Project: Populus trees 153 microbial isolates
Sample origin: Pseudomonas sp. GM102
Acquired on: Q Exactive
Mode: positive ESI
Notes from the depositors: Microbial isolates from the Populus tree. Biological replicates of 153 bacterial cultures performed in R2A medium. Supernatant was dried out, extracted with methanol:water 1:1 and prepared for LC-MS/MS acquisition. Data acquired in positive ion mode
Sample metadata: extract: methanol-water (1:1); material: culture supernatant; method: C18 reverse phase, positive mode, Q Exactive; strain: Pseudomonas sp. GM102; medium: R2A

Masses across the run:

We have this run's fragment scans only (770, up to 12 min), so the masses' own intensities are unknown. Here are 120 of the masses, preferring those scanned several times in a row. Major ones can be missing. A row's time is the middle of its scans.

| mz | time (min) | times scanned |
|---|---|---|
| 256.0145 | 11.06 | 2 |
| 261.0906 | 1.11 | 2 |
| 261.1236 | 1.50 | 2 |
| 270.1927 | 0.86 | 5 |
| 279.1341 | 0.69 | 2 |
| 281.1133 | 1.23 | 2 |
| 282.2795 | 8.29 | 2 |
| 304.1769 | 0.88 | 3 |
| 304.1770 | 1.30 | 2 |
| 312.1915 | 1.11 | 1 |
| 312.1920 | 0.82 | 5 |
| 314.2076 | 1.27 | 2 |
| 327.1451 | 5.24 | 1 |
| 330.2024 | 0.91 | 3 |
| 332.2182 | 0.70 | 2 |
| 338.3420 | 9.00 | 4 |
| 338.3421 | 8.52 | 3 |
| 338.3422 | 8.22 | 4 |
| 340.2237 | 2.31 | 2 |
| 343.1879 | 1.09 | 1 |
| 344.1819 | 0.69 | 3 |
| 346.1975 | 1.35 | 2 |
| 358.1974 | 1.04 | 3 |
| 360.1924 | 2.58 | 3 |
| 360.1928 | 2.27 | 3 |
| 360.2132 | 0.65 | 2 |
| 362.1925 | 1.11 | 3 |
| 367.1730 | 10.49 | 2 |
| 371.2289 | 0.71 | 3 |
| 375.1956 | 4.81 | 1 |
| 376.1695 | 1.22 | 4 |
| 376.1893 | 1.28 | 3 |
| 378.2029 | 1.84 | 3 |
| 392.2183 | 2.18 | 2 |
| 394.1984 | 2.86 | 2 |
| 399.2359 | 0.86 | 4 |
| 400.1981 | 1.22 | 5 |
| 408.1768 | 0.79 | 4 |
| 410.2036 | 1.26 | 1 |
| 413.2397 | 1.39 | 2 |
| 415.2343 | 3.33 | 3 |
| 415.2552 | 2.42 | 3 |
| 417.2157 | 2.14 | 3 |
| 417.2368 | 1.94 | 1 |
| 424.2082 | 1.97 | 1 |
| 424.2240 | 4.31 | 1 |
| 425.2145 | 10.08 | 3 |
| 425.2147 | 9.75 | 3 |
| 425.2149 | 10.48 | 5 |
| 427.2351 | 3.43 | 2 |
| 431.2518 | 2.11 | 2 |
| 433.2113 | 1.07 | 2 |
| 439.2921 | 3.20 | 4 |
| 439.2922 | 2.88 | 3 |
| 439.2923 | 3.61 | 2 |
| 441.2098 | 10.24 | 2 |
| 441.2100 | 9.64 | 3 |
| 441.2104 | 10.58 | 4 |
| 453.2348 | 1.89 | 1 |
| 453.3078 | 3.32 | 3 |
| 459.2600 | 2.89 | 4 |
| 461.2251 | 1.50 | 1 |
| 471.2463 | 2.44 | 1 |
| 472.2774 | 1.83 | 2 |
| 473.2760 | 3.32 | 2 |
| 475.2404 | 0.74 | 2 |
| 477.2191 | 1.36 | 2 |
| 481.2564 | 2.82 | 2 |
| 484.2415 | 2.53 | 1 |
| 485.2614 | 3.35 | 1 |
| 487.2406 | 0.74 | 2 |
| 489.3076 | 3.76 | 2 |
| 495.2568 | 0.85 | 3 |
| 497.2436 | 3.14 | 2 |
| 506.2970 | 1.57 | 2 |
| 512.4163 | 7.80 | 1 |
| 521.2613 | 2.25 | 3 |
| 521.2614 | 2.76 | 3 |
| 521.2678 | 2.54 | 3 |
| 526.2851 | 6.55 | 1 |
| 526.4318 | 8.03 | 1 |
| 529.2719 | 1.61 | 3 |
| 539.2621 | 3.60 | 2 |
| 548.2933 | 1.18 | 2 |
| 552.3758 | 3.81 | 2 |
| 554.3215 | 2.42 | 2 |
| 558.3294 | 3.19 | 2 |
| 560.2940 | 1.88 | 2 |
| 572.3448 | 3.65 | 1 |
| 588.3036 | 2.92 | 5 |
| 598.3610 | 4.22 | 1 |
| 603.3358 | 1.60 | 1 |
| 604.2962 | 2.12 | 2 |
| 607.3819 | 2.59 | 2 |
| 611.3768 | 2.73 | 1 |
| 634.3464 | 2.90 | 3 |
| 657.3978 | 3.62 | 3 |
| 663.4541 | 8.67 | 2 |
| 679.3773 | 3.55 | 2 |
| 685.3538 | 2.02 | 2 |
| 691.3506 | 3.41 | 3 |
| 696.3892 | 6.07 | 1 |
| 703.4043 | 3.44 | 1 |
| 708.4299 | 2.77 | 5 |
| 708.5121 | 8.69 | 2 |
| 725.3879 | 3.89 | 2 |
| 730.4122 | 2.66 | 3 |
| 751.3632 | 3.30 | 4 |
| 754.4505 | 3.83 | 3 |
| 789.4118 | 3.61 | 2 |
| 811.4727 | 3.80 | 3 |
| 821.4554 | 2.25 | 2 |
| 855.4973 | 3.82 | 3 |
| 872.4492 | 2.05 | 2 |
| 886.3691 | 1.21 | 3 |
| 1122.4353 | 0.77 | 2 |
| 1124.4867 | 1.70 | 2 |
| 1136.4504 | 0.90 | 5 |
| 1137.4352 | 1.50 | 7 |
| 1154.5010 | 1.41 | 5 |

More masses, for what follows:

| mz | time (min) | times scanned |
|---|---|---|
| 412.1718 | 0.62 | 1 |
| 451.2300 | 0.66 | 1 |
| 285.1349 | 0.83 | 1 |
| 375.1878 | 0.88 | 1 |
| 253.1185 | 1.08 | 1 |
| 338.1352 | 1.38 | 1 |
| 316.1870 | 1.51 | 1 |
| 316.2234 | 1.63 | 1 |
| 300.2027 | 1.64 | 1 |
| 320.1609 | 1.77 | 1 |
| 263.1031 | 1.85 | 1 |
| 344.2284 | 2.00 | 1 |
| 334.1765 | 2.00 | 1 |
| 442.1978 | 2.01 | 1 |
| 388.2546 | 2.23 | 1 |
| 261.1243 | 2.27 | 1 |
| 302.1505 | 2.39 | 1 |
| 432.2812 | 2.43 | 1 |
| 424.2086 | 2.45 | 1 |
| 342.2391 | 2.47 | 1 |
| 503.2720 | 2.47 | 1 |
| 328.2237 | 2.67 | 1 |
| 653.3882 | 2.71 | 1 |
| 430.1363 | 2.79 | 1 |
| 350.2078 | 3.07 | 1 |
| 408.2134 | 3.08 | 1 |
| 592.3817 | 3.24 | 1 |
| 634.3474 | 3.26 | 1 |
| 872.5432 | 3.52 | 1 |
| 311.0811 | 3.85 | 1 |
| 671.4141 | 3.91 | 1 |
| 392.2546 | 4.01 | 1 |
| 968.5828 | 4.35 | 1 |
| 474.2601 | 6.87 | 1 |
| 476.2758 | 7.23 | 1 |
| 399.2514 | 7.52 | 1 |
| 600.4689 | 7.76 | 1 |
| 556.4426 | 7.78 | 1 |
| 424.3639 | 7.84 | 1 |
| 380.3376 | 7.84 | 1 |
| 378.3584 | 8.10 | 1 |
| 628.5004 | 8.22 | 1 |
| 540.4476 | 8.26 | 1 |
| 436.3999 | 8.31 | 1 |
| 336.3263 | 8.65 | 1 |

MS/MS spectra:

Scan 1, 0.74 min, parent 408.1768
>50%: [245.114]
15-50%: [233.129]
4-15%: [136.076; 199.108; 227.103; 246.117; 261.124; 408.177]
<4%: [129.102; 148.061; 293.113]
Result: Likely Tyr-Pro-Glu, NC(Cc1ccc(O)cc1)C(=O)N1CCCC1C(=O)NC(CCC(=O)O)C(=O)O or a close isomer (C19H25N3O7, [M+H]+). Likely class: Polypeptides.
Annotated peaks:
136.076 C8H10NO+
199.108 C9H15N2O3+
227.103 C10H15N2O4+
233.129 C13H17N2O2+
245.114 C10H17N2O5+
261.124 C14H17N2O3+
408.177 C19H26N3O7+ precursor

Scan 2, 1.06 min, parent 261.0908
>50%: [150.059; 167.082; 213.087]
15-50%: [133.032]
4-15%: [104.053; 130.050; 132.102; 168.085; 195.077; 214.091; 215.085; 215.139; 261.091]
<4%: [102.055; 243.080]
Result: [M+H]+, C10H16N2O4S, CSCCC(NC(=O)C1CCC(=O)N1)C(=O)O, PyroGlu-Met [level 2].
Annotated peaks:
102.055 C4H8NO2+
104.053 C4H10NS+
130.050 C5H8NO3+
132.102 C6H14NO2+
133.032 C5H9O2S+
150.059 C5H12NO2S+
167.082 C8H11N2O2+ (loss of C2H6O2S)
195.077 C9H11N2O3+
213.087 C9H13N2O4+ (loss of CH4S)
215.085 C9H15N2O2S+ (loss of CH2O2)
243.080 C10H15N2O3S+ (loss of H2O)
261.091 C10H17N2O4S+ precursor

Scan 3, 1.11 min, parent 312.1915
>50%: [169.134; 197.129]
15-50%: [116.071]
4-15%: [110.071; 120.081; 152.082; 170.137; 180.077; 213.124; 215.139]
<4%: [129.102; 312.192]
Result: Tentatively Pro-Val-Pro, CC(C)C(NC(=O)C1CCCN1)C(=O)N1CCCC1C(=O)O or a related isomer (C15H25N3O4, [M+H]+). Likely class: Carboxylic acids and derivatives.
Ranked candidates for C15H25N3O4 [M+H]+:
Pro-Val-Pro, CC(C)C(NC(=O)C1CCCN1)C(=O)N1CCCC1C(=O)O (0.42)
Val-pro-pro, CC(C)C(N)C(=O)N1CCCC1C(=O)N1CCCC1C(=O)O (0.11)
none of these (0.47)
Annotated peaks:
110.071 C5H8N3+
116.071 C5H10NO2+
152.082 C7H10N3O+
169.134 C9H17N2O+
180.077 C8H10N3O2+
197.129 C10H17N2O2+
213.124 C10H17N2O3+ (loss of C5H9NO)
215.139 C10H19N2O3+ (loss of C5H7NO)
312.192 C15H26N3O4+ precursor

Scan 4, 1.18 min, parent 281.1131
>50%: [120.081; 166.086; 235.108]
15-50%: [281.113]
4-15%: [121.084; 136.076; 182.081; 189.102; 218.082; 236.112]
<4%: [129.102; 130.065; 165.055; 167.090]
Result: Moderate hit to Asp-Phe, O=C(O)C(Cc1ccccc1)N=C(O)C(N)CC(=O)O; C13H16N2O5 as [M+H]+. The formula is firmer than the structure.
Annotated peaks:
130.065 C9H8N+
166.086 C9H12NO2+
235.108 C12H15N2O3+ (loss of CH2O2)
281.113 C13H17N2O5+ precursor

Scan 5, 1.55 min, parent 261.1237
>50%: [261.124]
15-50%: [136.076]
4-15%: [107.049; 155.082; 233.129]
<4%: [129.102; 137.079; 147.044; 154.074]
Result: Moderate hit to cyclo(tyrosyl-prolyl), O=C1C(Cc2ccc(O)cc2)N=C(O)C2CCCN12; C14H16N2O3 as [M+H]+. The formula is firmer than the structure.
Annotated peaks:
107.049 C7H7O+
136.076 C8H10NO+
147.044 C9H7O2+
155.082 C7H11N2O2+
233.129 C13H17N2O2+ (loss of CO)
261.124 C14H17N2O3+ precursor

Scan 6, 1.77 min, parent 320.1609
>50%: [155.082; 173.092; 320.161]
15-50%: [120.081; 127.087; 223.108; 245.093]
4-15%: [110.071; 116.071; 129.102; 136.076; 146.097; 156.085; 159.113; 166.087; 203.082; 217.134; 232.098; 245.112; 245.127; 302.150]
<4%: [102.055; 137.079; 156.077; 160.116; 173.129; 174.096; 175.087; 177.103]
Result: Tentatively Pro-Gly-Phe, O=C(CNC(=O)C1CCCN1)NC(Cc1ccccc1)C(=O)O or a related isomer (C16H21N3O4, [M+H]+).
Annotated peaks:
110.071 C5H8N3+
116.071 C5H10NO2+
127.087 C6H11N2O+
136.076 C8H10NO+
146.097 C10H12N+
155.082 C7H11N2O2+
159.113 C7H15N2O2+
166.087 C9H12NO2+
173.092 C7H13N2O3+
203.082 C11H11N2O2+
217.134 C13H17N2O+
223.108 C11H15N2O3+ (loss of C5H7NO)
232.098 C13H14NO3+ (loss of C3H8N2O)
245.093 C13H13N2O3+ (loss of C3H9NO)
302.150 C16H20N3O3+ (loss of H2O)
320.161 C16H22N3O4+ precursor

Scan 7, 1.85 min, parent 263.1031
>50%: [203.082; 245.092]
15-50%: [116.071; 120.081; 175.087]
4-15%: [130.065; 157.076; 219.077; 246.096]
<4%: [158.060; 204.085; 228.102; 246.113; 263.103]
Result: Tentatively O=C(O)CC1NC(=O)C(Cc2ccccc2)NC1=O or a related isomer (C13H14N2O4, [M+H]+). Likely class: Carboxylic acids and derivatives.
Annotated peaks:
116.071 C5H10NO2+
130.065 C9H8N+
157.076 C10H9N2+
175.087 C10H11N2O+ (loss of C3H4O3)
203.082 C11H11N2O2+ (loss of C2H4O2)
219.077 C11H11N2O3+ (loss of C2H4O)
245.092 C13H13N2O3+ (loss of H2O)
263.103 C13H15N2O4+ precursor

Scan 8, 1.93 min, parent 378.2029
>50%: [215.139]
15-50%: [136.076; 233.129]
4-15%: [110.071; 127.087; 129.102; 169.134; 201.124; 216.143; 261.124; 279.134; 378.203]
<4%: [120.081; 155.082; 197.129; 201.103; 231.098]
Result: Likely Tyr-Pro-Val, CC(C)C(NC(=O)C1CCCN1C(=O)C(N)Cc1ccc(O)cc1)C(=O)O or a close isomer (C19H27N3O5, [M+H]+).
Annotated peaks:
110.071 C5H8N3+
127.087 C6H11N2O+
136.076 C8H10NO+
169.134 C9H17N2O+
201.124 C9H17N2O3+
215.139 C10H19N2O3+
233.129 C13H17N2O2+
261.124 C14H17N2O3+
279.134 C14H19N2O4+ (loss of C5H9NO)
378.203 C19H28N3O5+ precursor

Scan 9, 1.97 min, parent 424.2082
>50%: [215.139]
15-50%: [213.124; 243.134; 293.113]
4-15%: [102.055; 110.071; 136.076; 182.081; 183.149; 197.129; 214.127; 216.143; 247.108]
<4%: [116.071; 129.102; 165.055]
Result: Tentatively Ile-Tyr-Glu, CCC(C)C(N)C(=O)NC(Cc1ccc(O)cc1)C(=O)NC(CCC(=O)O)C(=O)O or a related isomer (C20H29N3O7, [M+H]+).
Annotated peaks:
102.055 C4H8NO2+
110.071 C5H8N3+
136.076 C8H10NO+
182.081 C9H12NO3+
183.149 C10H19N2O+
197.129 C10H17N2O2+
213.124 C10H17N2O3+
215.139 C10H19N2O3+
243.134 C11H19N2O4+
247.108 C13H15N2O3+
293.113 C14H17N2O5+

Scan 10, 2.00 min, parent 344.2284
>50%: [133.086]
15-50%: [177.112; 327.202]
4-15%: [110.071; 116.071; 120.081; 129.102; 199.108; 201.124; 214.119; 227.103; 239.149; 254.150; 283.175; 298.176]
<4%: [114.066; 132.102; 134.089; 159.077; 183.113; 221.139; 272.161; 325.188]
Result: Likely heptaethylene glycol, OCCOCCOCCOCCOCCOCCOCCO (C14H30O8, [M+NH4]+).
Ranked candidates for C14H30O8 [M+NH4]+:
heptaethylene glycol, OCCOCCOCCOCCOCCOCCOCCO (0.78)
none of these (0.22)
Annotated peaks:
133.086 C6H13O3+
177.112 C8H17O4+
239.149 C10H23O6+
283.175 C12H27O7+ (loss of C2H7NO)
327.202 C14H31O8+ (loss of NH3)

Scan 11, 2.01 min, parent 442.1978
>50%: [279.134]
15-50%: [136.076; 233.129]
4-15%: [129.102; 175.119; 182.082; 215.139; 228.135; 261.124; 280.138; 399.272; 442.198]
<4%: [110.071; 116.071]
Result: Tentatively Pro-Tyr-Tyr, O=C(O)C(Cc1ccc(O)cc1)NC(=O)C(Cc1ccc(O)cc1)NC(=O)C1CCCN1 or a related isomer (C23H27N3O6, [M+H]+).
Ranked candidates for C23H27N3O6 [M+H]+:
Pro-Tyr-Tyr, O=C(O)C(Cc1ccc(O)cc1)NC(=O)C(Cc1ccc(O)cc1)NC(=O)C1CCCN1 (0.38)
none of these (0.62)
Annotated peaks:
136.076 C8H10NO+
182.082 C9H12NO3+
215.139 C10H19N2O3+
228.135 C10H18N3O3+
233.129 C13H17N2O2+
261.124 C14H17N2O3+
279.134 C14H19N2O4+
442.198 C23H28N3O6+ precursor

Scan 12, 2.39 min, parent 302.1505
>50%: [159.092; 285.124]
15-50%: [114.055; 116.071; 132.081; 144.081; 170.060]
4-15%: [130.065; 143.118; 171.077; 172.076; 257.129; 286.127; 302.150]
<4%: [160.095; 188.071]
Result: C16H19N3O3, [M+H]+: trp-pro or an isomer (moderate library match). NC(Cc1c[nH]c2ccccc12)C(=O)N1CCCC1C(=O)O.
Annotated peaks:
132.081 C9H10N+
144.081 C10H10N+
159.092 C10H11N2+
170.060 C11H8NO+
257.129 C15H17N2O2+ (loss of CH3NO)
285.124 C16H17N2O3+ (loss of NH3)
302.150 C16H20N3O3+ precursor

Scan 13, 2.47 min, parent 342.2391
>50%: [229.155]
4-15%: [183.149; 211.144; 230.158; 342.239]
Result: [M+H]+ of C17H31N3O4: diprotin A, CCC(C)C(N)C(=O)N1CCCC1C(=O)NC(C(=O)O)C(C)CC, or an isomer much like it.
Ranked candidates for C17H31N3O4 [M+H]+:
diprotin A, CCC(C)C(N)C(=O)N1CCCC1C(=O)NC(C(=O)O)C(C)CC (0.40)
Ile-Pro-Leu, CCC(C)C(N)C(=O)N1CCCC1C(=O)NC(CC(C)C)C(=O)O (0.06)
Leu-Pro-Ile, CCC(C)C(NC(=O)C1CCCN1C(=O)C(N)CC(C)C)C(=O)O (0.05)
none of these (0.49)
Annotated peaks:
183.149 C10H19N2O+
211.144 C11H19N2O2+
229.155 C11H21N2O3+
342.239 C17H32N3O4+ precursor

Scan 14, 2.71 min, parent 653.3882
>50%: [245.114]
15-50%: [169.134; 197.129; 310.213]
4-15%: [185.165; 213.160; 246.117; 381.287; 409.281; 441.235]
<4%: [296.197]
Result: Tentatively CC(C)CC(NC(=O)C(N)C(C)C)C(=O)N1CCCC1C(=O)NC(C(=O)N1CCCC1C(=O)NC(CCC(=O)O)C(=O)O)C(C)C or a related isomer (C31H52N6O9, [M+H]+).
Annotated peaks:
169.134 C9H17N2O+
185.165 C10H21N2O+
197.129 C10H17N2O2+
213.160 C11H21N2O2+
245.114 C10H17N2O5+
310.213 C16H28N3O3+
381.287 C20H37N4O3+
441.235 C20H33N4O7+

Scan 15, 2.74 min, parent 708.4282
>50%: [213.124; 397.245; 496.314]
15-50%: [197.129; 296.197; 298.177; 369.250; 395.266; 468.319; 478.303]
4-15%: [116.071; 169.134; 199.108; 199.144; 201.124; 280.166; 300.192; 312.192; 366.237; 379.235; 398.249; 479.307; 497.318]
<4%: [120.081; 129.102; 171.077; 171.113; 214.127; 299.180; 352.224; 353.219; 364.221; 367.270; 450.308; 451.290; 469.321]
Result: Likely CC(C)C(NC(=O)C(NC(=O)C1CCCN1C(=O)C(N)C(C)O)C(C)C)C(=O)NC(C(=O)N1CCCC1C(=O)N1CCCC1C(=O)O)C(C)C or a close isomer (C34H57N7O9, [M+H]+). Likely class: Polypeptides.
Annotated peaks:
116.071 C5H10NO2+
169.134 C9H17N2O+
197.129 C10H17N2O2+
199.108 C9H15N2O3+
199.144 C10H19N2O2+
201.124 C9H17N2O3+
213.124 C10H17N2O3+
280.166 C14H22N3O3+
296.197 C15H26N3O3+
300.192 C14H26N3O4+
369.250 C18H33N4O4+
379.235 C19H31N4O4+
395.266 C20H35N4O4+
397.245 C19H33N4O5+
496.314 C24H42N5O6+

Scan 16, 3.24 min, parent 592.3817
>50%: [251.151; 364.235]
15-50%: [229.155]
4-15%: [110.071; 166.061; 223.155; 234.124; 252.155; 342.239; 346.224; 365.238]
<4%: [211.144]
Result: Tentatively CCC(C)C(NC(=O)C1CCCN1C(=O)C(Cc1cnc[nH]1)NC(=O)C(CC(C)C)NC(=O)C(N)CC(C)C)C(=O)O or a related isomer (C29H49N7O6, [M+H]+).
Annotated peaks:
110.071 C5H8N3+
166.061 C7H8N3O2+
223.155 C11H19N4O+
229.155 C11H21N2O3+
234.124 C12H16N3O2+
251.151 C12H19N4O2+
364.235 C18H30N5O3+

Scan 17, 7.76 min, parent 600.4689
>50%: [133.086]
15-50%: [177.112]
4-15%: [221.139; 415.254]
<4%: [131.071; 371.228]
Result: Likely Polidocanol, CCCCCCCCCCCCOCCOCCOCCOCCOCCOCCOCCOCCOCCO or a close isomer (C30H62O10, [M+NH4]+).
Annotated peaks:
133.086 C6H13O3+
177.112 C8H17O4+
221.139 C10H21O5+
415.254 C18H39O10+

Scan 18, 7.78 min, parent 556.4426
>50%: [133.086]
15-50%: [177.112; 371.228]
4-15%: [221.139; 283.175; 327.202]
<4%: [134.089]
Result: Tentatively Octaethylene glycol monododecyl ether, CCCCCCCCCCCCOCCOCCOCCOCCOCCOCCOCCOCCO or a related isomer (C28H58O9, [M+NH4]+). Likely class: Organooxygen compounds.
Annotated peaks:
133.086 C6H13O3+
177.112 C8H17O4+
221.139 C10H21O5+
283.175 C12H27O7+
327.202 C14H31O8+
371.228 C16H35O9+

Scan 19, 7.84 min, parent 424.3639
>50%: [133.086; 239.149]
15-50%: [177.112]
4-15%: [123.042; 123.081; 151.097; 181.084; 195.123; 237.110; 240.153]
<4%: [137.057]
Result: Likely Laureth-5, CCCCCCCCCCCCOCCOCCOCCOCCOCCO or a close isomer (C22H46O6, [M+NH4]+).
Ranked candidates for C22H46O6 [M+NH4]+:
Laureth-5, CCCCCCCCCCCCOCCOCCOCCOCCOCCO (0.44)
CCCCCCCCCCC(C)OCCOCCOCCOCCOCCO (0.17)
CCCCCCCCCC(CC)OCCOCCOCCOCCOCCO (0.04)
CCCCCCCC(CCCC)OCCOCCOCCOCCOCCO (0.03)
none of these (0.32)
Annotated peaks:
123.081 C8H11O+
151.097 C6H15O4+
195.123 C8H19O5+
239.149 C10H23O6+

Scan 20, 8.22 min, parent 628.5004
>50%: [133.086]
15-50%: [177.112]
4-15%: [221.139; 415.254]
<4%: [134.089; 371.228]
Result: Tentatively CCCCCCCCCCCCCCOCCOCCOCCOCCOCCOCCOCCOCCOCCO or a related isomer (C32H66O10, [M+NH4]+).
Annotated peaks:
133.086 C6H13O3+
177.112 C8H17O4+
221.139 C10H21O5+
415.254 C18H39O10+

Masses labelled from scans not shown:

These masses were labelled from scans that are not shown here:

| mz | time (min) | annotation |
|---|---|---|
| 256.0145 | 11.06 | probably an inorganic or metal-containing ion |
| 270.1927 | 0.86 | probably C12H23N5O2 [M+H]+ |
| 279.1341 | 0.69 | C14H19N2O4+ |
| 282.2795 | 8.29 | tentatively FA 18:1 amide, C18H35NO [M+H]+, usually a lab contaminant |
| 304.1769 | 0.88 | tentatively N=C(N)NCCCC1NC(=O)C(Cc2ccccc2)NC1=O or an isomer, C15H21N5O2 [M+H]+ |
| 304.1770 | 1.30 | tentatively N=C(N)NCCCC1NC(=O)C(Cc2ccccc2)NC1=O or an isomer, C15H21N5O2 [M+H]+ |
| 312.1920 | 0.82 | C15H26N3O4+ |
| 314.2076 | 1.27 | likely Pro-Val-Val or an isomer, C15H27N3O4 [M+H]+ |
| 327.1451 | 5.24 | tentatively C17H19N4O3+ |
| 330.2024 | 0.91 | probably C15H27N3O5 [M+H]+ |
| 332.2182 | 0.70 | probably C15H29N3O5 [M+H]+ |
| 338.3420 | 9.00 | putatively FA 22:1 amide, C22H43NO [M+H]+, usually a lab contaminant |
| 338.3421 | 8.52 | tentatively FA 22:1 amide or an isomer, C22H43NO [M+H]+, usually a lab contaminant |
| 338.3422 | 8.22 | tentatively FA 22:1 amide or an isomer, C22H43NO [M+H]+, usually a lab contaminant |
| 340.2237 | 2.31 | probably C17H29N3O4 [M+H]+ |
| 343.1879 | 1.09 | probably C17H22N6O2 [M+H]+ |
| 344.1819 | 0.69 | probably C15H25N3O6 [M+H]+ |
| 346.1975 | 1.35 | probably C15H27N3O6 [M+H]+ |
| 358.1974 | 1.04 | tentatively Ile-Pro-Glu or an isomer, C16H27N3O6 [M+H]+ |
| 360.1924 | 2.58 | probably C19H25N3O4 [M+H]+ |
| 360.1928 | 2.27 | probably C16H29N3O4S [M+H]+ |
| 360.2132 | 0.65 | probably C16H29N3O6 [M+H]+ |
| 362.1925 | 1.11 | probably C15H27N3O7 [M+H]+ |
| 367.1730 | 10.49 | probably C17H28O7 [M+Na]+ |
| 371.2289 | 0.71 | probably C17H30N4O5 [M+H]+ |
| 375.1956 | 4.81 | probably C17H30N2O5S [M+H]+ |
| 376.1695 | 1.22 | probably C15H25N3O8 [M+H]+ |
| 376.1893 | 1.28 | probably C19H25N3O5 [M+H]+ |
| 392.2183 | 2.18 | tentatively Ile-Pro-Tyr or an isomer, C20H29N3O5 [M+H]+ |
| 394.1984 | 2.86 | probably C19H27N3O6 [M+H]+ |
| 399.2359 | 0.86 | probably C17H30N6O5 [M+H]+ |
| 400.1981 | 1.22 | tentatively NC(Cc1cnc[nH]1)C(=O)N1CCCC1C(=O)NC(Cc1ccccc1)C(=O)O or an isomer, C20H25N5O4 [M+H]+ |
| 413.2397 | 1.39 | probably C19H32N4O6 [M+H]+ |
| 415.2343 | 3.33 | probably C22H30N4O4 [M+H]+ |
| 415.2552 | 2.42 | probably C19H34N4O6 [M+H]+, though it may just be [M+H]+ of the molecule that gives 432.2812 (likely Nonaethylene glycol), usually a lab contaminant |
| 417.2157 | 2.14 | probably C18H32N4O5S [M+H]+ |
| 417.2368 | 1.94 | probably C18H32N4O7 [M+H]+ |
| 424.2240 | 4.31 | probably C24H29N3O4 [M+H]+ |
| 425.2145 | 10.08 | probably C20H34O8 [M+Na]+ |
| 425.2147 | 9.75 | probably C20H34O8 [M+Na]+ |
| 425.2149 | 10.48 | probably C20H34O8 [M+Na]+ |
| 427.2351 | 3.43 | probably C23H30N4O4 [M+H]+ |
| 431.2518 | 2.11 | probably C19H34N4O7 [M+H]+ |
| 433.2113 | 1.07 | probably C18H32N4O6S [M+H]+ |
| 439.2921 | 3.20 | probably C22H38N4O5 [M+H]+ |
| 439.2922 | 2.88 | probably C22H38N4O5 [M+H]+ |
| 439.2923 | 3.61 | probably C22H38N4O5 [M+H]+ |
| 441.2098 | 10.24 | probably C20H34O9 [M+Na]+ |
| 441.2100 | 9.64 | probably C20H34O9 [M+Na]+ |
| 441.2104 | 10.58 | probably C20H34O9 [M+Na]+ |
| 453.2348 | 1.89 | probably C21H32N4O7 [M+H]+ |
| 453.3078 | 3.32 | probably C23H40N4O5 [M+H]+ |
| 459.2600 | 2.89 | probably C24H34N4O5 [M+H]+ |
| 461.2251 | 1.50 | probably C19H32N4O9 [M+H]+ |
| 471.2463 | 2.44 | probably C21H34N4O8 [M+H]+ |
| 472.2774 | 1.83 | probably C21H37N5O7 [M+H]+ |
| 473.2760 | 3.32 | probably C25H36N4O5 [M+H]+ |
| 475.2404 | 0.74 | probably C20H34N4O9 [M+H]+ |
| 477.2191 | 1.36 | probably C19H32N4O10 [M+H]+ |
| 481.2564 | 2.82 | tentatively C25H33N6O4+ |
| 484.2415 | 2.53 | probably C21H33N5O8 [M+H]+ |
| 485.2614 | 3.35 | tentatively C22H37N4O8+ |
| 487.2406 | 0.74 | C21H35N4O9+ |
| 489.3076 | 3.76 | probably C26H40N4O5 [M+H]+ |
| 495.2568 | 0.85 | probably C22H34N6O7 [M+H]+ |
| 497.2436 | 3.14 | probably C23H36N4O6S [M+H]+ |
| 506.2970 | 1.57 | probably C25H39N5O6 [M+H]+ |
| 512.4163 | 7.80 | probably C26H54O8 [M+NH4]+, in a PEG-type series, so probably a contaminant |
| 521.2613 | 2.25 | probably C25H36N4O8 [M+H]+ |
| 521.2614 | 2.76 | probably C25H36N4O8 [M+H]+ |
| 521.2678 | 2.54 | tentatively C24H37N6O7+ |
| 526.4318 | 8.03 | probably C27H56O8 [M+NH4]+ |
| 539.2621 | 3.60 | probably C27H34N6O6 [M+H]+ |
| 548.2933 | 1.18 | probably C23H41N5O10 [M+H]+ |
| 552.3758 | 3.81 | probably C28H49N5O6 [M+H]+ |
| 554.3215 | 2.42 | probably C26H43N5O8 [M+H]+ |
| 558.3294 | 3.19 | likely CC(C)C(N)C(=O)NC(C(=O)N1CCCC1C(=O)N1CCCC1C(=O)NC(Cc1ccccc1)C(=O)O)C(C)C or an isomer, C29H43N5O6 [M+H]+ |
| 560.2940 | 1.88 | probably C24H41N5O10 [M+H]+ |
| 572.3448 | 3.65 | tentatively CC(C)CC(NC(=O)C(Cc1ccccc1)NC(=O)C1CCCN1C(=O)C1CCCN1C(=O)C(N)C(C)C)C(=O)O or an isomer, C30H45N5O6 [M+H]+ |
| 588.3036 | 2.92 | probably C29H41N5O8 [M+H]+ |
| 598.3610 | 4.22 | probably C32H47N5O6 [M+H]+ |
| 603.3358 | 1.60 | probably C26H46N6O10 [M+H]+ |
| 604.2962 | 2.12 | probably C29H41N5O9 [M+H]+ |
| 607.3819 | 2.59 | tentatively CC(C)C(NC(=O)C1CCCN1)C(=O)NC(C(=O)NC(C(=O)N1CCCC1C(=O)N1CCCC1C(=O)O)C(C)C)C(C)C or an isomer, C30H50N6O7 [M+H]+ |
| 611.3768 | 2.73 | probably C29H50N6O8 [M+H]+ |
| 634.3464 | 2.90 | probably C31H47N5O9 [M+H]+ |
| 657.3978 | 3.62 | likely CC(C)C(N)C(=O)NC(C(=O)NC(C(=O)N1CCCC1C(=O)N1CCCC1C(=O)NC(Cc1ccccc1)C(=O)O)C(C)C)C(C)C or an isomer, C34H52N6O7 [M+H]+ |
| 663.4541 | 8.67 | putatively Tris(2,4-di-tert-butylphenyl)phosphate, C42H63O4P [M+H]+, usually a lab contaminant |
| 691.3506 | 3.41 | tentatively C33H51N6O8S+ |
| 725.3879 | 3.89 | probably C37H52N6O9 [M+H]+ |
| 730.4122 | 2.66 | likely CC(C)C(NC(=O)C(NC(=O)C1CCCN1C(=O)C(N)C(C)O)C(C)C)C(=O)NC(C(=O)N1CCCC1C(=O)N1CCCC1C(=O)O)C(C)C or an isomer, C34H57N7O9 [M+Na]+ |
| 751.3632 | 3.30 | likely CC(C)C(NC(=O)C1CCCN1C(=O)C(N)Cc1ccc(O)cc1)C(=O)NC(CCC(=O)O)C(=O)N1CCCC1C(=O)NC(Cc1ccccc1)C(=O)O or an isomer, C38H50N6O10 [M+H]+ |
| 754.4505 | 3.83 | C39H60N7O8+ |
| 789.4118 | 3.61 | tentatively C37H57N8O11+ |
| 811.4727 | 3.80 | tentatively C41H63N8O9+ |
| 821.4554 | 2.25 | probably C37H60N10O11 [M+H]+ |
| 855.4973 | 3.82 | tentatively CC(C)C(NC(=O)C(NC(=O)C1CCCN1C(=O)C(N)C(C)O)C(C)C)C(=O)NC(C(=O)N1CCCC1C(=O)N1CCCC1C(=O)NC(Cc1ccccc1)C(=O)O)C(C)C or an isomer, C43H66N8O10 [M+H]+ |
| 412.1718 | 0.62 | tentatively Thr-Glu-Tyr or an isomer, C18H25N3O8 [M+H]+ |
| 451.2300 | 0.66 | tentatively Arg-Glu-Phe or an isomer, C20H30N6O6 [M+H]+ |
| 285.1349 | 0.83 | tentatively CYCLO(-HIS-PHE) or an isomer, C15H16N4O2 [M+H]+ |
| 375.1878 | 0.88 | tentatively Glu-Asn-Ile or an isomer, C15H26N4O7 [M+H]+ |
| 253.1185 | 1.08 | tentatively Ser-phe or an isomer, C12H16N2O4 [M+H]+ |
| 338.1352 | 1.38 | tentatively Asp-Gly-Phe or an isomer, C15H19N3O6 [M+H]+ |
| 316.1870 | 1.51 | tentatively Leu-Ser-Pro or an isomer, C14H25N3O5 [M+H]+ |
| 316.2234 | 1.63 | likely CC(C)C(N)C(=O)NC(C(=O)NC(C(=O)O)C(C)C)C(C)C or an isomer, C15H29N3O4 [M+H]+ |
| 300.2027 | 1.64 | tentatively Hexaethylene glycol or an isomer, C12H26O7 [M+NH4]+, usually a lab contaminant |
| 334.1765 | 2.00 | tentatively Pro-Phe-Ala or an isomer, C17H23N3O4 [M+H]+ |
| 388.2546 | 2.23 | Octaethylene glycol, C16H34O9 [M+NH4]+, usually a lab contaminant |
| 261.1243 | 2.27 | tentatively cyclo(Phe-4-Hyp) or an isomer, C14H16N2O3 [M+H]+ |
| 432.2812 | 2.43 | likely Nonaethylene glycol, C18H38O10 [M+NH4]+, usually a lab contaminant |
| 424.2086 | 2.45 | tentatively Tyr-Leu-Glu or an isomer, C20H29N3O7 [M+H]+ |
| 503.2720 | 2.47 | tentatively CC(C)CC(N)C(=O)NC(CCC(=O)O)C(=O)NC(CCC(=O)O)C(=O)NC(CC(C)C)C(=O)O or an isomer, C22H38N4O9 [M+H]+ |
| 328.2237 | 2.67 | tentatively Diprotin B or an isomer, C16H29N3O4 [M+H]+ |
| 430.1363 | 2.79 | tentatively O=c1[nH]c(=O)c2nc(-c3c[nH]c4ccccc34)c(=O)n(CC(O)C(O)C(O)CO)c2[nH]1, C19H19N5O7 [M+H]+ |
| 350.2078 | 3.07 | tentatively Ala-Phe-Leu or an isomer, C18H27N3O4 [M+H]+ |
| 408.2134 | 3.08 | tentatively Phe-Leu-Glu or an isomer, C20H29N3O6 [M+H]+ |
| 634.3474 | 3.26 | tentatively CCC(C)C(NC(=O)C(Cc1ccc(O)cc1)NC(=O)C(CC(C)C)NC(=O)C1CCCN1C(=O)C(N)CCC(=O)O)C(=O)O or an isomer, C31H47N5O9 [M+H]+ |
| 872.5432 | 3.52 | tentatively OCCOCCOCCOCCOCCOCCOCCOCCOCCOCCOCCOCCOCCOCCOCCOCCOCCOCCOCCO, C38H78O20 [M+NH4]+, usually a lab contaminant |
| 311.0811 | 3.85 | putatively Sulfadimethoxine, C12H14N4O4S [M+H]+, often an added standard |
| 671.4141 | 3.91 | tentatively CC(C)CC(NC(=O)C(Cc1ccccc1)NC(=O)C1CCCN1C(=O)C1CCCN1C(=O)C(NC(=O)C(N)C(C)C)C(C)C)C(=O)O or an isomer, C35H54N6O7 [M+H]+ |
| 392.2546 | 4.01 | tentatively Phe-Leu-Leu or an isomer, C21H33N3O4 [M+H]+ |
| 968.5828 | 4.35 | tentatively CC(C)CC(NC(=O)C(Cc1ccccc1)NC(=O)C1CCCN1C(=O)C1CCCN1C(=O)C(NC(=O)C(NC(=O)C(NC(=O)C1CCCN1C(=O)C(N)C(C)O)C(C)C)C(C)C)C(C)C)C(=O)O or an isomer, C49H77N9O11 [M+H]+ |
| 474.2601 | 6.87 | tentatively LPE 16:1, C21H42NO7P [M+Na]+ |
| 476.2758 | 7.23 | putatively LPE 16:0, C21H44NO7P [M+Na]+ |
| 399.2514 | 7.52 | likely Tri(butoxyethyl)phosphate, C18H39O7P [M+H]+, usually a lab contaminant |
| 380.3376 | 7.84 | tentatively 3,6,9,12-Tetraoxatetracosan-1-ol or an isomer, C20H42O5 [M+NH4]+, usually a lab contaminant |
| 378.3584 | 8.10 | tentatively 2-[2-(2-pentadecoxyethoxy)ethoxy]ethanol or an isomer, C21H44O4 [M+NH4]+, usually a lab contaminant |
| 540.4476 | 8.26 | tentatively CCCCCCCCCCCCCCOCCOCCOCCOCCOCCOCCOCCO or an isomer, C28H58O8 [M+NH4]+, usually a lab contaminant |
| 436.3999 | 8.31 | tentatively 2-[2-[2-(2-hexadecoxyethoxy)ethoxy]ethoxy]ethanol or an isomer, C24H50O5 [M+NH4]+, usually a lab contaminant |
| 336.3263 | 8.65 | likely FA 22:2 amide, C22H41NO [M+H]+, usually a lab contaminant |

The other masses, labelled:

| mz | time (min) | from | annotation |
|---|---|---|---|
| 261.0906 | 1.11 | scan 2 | putatively PyroGlu-Met, C10H16N2O4S [M+H]+ |
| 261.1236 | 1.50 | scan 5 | tentatively cyclo(tyrosyl-prolyl) or an isomer, C14H16N2O3 [M+H]+ |
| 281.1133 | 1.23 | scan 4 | tentatively Asp-Phe or an isomer, C13H16N2O5 [M+H]+ |
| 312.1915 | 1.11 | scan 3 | tentatively Pro-Val-Pro or an isomer, C15H25N3O4 [M+H]+ |
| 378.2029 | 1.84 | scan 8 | likely Tyr-Pro-Val or an isomer, C19H27N3O5 [M+H]+ |
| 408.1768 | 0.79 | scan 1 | likely Tyr-Pro-Glu or an isomer, C19H25N3O7 [M+H]+ |
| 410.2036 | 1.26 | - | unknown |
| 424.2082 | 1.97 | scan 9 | tentatively Ile-Tyr-Glu or an isomer, C20H29N3O7 [M+H]+ |
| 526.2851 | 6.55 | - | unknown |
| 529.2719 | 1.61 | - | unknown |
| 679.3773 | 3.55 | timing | probably [M+Na]+ of the molecule that gives 657.3978 (C34H52N6O7) |
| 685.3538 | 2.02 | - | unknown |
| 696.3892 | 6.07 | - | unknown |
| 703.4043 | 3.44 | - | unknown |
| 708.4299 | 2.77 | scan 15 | likely CC(C)C(NC(=O)C(NC(=O)C1CCCN1C(=O)C(N)C(C)O)C(C)C)C(=O)NC(C(=O)N1CCCC1C(=O)N1CCCC1C(=O)O)C(C)C or an isomer, C34H57N7O9 [M+H]+ |
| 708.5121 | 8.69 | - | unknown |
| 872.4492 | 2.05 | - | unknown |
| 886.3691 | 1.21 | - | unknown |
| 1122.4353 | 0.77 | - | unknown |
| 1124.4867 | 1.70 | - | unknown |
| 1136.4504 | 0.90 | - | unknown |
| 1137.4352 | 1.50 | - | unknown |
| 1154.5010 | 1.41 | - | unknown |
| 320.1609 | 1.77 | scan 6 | tentatively Pro-Gly-Phe or an isomer, C16H21N3O4 [M+H]+ |
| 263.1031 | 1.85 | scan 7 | tentatively O=C(O)CC1NC(=O)C(Cc2ccccc2)NC1=O or an isomer, C13H14N2O4 [M+H]+ |
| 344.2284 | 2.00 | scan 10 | likely heptaethylene glycol, C14H30O8 [M+NH4]+, usually a lab contaminant |
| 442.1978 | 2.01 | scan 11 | tentatively Pro-Tyr-Tyr or an isomer, C23H27N3O6 [M+H]+ |
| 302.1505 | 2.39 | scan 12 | tentatively trp-pro or an isomer, C16H19N3O3 [M+H]+ |
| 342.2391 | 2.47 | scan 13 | diprotin A or an isomer, C17H31N3O4 [M+H]+ |
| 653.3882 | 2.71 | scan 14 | tentatively CC(C)CC(NC(=O)C(N)C(C)C)C(=O)N1CCCC1C(=O)NC(C(=O)N1CCCC1C(=O)NC(CCC(=O)O)C(=O)O)C(C)C or an isomer, C31H52N6O9 [M+H]+ |
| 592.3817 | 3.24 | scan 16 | tentatively CCC(C)C(NC(=O)C1CCCN1C(=O)C(Cc1cnc[nH]1)NC(=O)C(CC(C)C)NC(=O)C(N)CC(C)C)C(=O)O or an isomer, C29H49N7O6 [M+H]+ |
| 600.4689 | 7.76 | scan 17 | likely Polidocanol or an isomer, C30H62O10 [M+NH4]+, usually a lab contaminant |
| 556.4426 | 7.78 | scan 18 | tentatively Octaethylene glycol monododecyl ether or an isomer, C28H58O9 [M+NH4]+, usually a lab contaminant |
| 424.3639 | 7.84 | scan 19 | likely Laureth-5 or an isomer, C22H46O6 [M+NH4]+, usually a lab contaminant |
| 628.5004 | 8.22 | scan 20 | tentatively CCCCCCCCCCCCCCOCCOCCOCCOCCOCCOCCOCCOCCOCCO or an isomer, C32H66O10 [M+NH4]+, usually a lab contaminant |

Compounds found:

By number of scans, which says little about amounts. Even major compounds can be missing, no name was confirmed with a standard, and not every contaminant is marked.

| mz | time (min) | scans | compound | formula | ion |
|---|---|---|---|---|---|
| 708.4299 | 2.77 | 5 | likely CC(C)C(NC(=O)C(NC(=O)C1CCCN1C(=O)C(N)C(C)O)C(C)C)C(=O)NC(C(=O)N1CCCC1C(=O)N1CCCC1C(=O)O)C(C)C or an isomer | C34H57N7O9 | [M+H]+ |
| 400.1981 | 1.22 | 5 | tentatively NC(Cc1cnc[nH]1)C(=O)N1CCCC1C(=O)NC(Cc1ccccc1)C(=O)O or an isomer | C20H25N5O4 | [M+H]+ |
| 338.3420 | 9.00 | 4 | putatively FA 22:1 amide, usually a lab contaminant | C22H43NO | [M+H]+ |
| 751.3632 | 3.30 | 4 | likely CC(C)C(NC(=O)C1CCCN1C(=O)C(N)Cc1ccc(O)cc1)C(=O)NC(CCC(=O)O)C(=O)N1CCCC1C(=O)NC(Cc1ccccc1)C(=O)O or an isomer | C38H50N6O10 | [M+H]+ |
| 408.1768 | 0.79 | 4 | likely Tyr-Pro-Glu or an isomer | C19H25N3O7 | [M+H]+ |
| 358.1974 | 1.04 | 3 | tentatively Ile-Pro-Glu or an isomer | C16H27N3O6 | [M+H]+ |
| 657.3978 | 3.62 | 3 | likely CC(C)C(N)C(=O)NC(C(=O)NC(C(=O)N1CCCC1C(=O)N1CCCC1C(=O)NC(Cc1ccccc1)C(=O)O)C(C)C)C(C)C or an isomer | C34H52N6O7 | [M+H]+ |
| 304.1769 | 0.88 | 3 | tentatively N=C(N)NCCCC1NC(=O)C(Cc2ccccc2)NC1=O or an isomer | C15H21N5O2 | [M+H]+ |
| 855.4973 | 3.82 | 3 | tentatively CC(C)C(NC(=O)C(NC(=O)C1CCCN1C(=O)C(N)C(C)O)C(C)C)C(=O)NC(C(=O)N1CCCC1C(=O)N1CCCC1C(=O)NC(Cc1ccccc1)C(=O)O)C(C)C or an isomer | C43H66N8O10 | [M+H]+ |
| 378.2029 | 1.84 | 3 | likely Tyr-Pro-Val or an isomer | C19H27N3O5 | [M+H]+ |
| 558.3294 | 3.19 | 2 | likely CC(C)C(N)C(=O)NC(C(=O)N1CCCC1C(=O)N1CCCC1C(=O)NC(Cc1ccccc1)C(=O)O)C(C)C or an isomer | C29H43N5O6 | [M+H]+ |
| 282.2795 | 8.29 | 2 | tentatively FA 18:1 amide, usually a lab contaminant | C18H35NO | [M+H]+ |
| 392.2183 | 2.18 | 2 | tentatively Ile-Pro-Tyr or an isomer | C20H29N3O5 | [M+H]+ |
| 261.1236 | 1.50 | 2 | tentatively cyclo(tyrosyl-prolyl) or an isomer | C14H16N2O3 | [M+H]+ |
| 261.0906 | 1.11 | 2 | putatively PyroGlu-Met | C10H16N2O4S | [M+H]+ |
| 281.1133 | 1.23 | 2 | tentatively Asp-Phe or an isomer | C13H16N2O5 | [M+H]+ |
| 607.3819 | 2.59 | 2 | tentatively CC(C)C(NC(=O)C1CCCN1)C(=O)NC(C(=O)NC(C(=O)N1CCCC1C(=O)N1CCCC1C(=O)O)C(C)C)C(C)C or an isomer | C30H50N6O7 | [M+H]+ |
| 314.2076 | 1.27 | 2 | likely Pro-Val-Val or an isomer | C15H27N3O4 | [M+H]+ |
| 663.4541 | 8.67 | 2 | putatively Tris(2,4-di-tert-butylphenyl)phosphate, usually a lab contaminant | C42H63O4P | [M+H]+ |
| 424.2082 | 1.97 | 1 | tentatively Ile-Tyr-Glu or an isomer | C20H29N3O7 | [M+H]+ |
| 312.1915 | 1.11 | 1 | tentatively Pro-Val-Pro or an isomer | C15H25N3O4 | [M+H]+ |
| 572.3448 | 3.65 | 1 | tentatively CC(C)CC(NC(=O)C(Cc1ccccc1)NC(=O)C1CCCN1C(=O)C1CCCN1C(=O)C(N)C(C)C)C(=O)O or an isomer | C30H45N5O6 | [M+H]+ |
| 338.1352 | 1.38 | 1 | tentatively Asp-Gly-Phe or an isomer | C15H19N3O6 | [M+H]+ |
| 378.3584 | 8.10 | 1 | tentatively 2-[2-(2-pentadecoxyethoxy)ethoxy]ethanol or an isomer, usually a lab contaminant | C21H44O4 | [M+NH4]+ |
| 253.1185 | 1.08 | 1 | tentatively Ser-phe or an isomer | C12H16N2O4 | [M+H]+ |
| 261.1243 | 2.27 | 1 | tentatively cyclo(Phe-4-Hyp) or an isomer | C14H16N2O3 | [M+H]+ |
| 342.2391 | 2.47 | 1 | diprotin A or an isomer | C17H31N3O4 | [M+H]+ |
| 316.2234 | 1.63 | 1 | likely CC(C)C(N)C(=O)NC(C(=O)NC(C(=O)O)C(C)C)C(C)C or an isomer | C15H29N3O4 | [M+H]+ |
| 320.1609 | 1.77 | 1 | tentatively Pro-Gly-Phe or an isomer | C16H21N3O4 | [M+H]+ |
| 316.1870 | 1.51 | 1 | tentatively Leu-Ser-Pro or an isomer | C14H25N3O5 | [M+H]+ |
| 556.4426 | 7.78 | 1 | tentatively Octaethylene glycol monododecyl ether or an isomer, usually a lab contaminant | C28H58O9 | [M+NH4]+ |
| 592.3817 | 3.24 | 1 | tentatively CCC(C)C(NC(=O)C1CCCN1C(=O)C(Cc1cnc[nH]1)NC(=O)C(CC(C)C)NC(=O)C(N)CC(C)C)C(=O)O or an isomer | C29H49N7O6 | [M+H]+ |
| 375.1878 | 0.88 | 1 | tentatively Glu-Asn-Ile or an isomer | C15H26N4O7 | [M+H]+ |
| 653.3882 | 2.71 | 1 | tentatively CC(C)CC(NC(=O)C(N)C(C)C)C(=O)N1CCCC1C(=O)NC(C(=O)N1CCCC1C(=O)NC(CCC(=O)O)C(=O)O)C(C)C or an isomer | C31H52N6O9 | [M+H]+ |
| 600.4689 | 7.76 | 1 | likely Polidocanol or an isomer, usually a lab contaminant | C30H62O10 | [M+NH4]+ |
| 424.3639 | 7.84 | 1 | likely Laureth-5 or an isomer, usually a lab contaminant | C22H46O6 | [M+NH4]+ |
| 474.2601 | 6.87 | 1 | tentatively LPE 16:1 | C21H42NO7P | [M+Na]+ |
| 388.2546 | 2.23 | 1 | Octaethylene glycol, usually a lab contaminant | C16H34O9 | [M+NH4]+ |
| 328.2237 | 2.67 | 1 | tentatively Diprotin B or an isomer | C16H29N3O4 | [M+H]+ |
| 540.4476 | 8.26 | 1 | tentatively CCCCCCCCCCCCCCOCCOCCOCCOCCOCCOCCOCCO or an isomer, usually a lab contaminant | C28H58O8 | [M+NH4]+ |
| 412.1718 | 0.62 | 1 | tentatively Thr-Glu-Tyr or an isomer | C18H25N3O8 | [M+H]+ |
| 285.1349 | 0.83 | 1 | tentatively CYCLO(-HIS-PHE) or an isomer | C15H16N4O2 | [M+H]+ |
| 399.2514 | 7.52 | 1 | likely Tri(butoxyethyl)phosphate, usually a lab contaminant | C18H39O7P | [M+H]+ |
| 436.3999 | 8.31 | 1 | tentatively 2-[2-[2-(2-hexadecoxyethoxy)ethoxy]ethoxy]ethanol or an isomer, usually a lab contaminant | C24H50O5 | [M+NH4]+ |
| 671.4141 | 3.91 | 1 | tentatively CC(C)CC(NC(=O)C(Cc1ccccc1)NC(=O)C1CCCN1C(=O)C1CCCN1C(=O)C(NC(=O)C(N)C(C)C)C(C)C)C(=O)O or an isomer | C35H54N6O7 | [M+H]+ |
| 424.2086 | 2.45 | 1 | tentatively Tyr-Leu-Glu or an isomer | C20H29N3O7 | [M+H]+ |
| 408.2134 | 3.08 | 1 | tentatively Phe-Leu-Glu or an isomer | C20H29N3O6 | [M+H]+ |
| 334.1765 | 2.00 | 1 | tentatively Pro-Phe-Ala or an isomer | C17H23N3O4 | [M+H]+ |
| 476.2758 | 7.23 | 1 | putatively LPE 16:0 | C21H44NO7P | [M+Na]+ |
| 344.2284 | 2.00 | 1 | likely heptaethylene glycol, usually a lab contaminant | C14H30O8 | [M+NH4]+ |
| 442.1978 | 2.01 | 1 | tentatively Pro-Tyr-Tyr or an isomer | C23H27N3O6 | [M+H]+ |
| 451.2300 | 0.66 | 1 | tentatively Arg-Glu-Phe or an isomer | C20H30N6O6 | [M+H]+ |
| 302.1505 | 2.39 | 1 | tentatively trp-pro or an isomer | C16H19N3O3 | [M+H]+ |
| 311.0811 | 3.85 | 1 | putatively Sulfadimethoxine, often an added standard | C12H14N4O4S | [M+H]+ |
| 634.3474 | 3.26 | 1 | tentatively CCC(C)C(NC(=O)C(Cc1ccc(O)cc1)NC(=O)C(CC(C)C)NC(=O)C1CCCN1C(=O)C(N)CCC(=O)O)C(=O)O or an isomer | C31H47N5O9 | [M+H]+ |
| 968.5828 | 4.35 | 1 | tentatively CC(C)CC(NC(=O)C(Cc1ccccc1)NC(=O)C1CCCN1C(=O)C1CCCN1C(=O)C(NC(=O)C(NC(=O)C(NC(=O)C1CCCN1C(=O)C(N)C(C)O)C(C)C)C(C)C)C(C)C)C(=O)O or an isomer | C49H77N9O11 | [M+H]+ |
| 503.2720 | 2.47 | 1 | tentatively CC(C)CC(N)C(=O)NC(CCC(=O)O)C(=O)NC(CCC(=O)O)C(=O)NC(CC(C)C)C(=O)O or an isomer | C22H38N4O9 | [M+H]+ |
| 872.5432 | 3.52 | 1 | tentatively OCCOCCOCCOCCOCCOCCOCCOCCOCCOCCOCCOCCOCCOCCOCCOCCOCCOCCOCCO, usually a lab contaminant | C38H78O20 | [M+NH4]+ |
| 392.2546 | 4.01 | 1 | tentatively Phe-Leu-Leu or an isomer | C21H33N3O4 | [M+H]+ |
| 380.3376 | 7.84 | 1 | tentatively 3,6,9,12-Tetraoxatetracosan-1-ol or an isomer, usually a lab contaminant | C20H42O5 | [M+NH4]+ |
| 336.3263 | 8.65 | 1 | likely FA 22:2 amide, usually a lab contaminant | C22H41NO | [M+H]+ |
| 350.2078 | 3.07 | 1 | tentatively Ala-Phe-Leu or an isomer | C18H27N3O4 | [M+H]+ |
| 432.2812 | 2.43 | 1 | likely Nonaethylene glycol, usually a lab contaminant | C18H38O10 | [M+NH4]+ |
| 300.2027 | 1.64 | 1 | tentatively Hexaethylene glycol or an isomer, usually a lab contaminant | C12H26O7 | [M+NH4]+ |
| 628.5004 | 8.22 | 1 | tentatively CCCCCCCCCCCCCCOCCOCCOCCOCCOCCOCCOCCOCCOCCO or an isomer, usually a lab contaminant | C32H66O10 | [M+NH4]+ |
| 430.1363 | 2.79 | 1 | tentatively O=c1[nH]c(=O)c2nc(-c3c[nH]c4ccccc34)c(=O)n(CC(O)C(O)C(O)CO)c2[nH]1 | C19H19N5O7 | [M+H]+ |
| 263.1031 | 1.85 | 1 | tentatively O=C(O)CC1NC(=O)C(Cc2ccccc2)NC1=O or an isomer | C13H14N2O4 | [M+H]+ |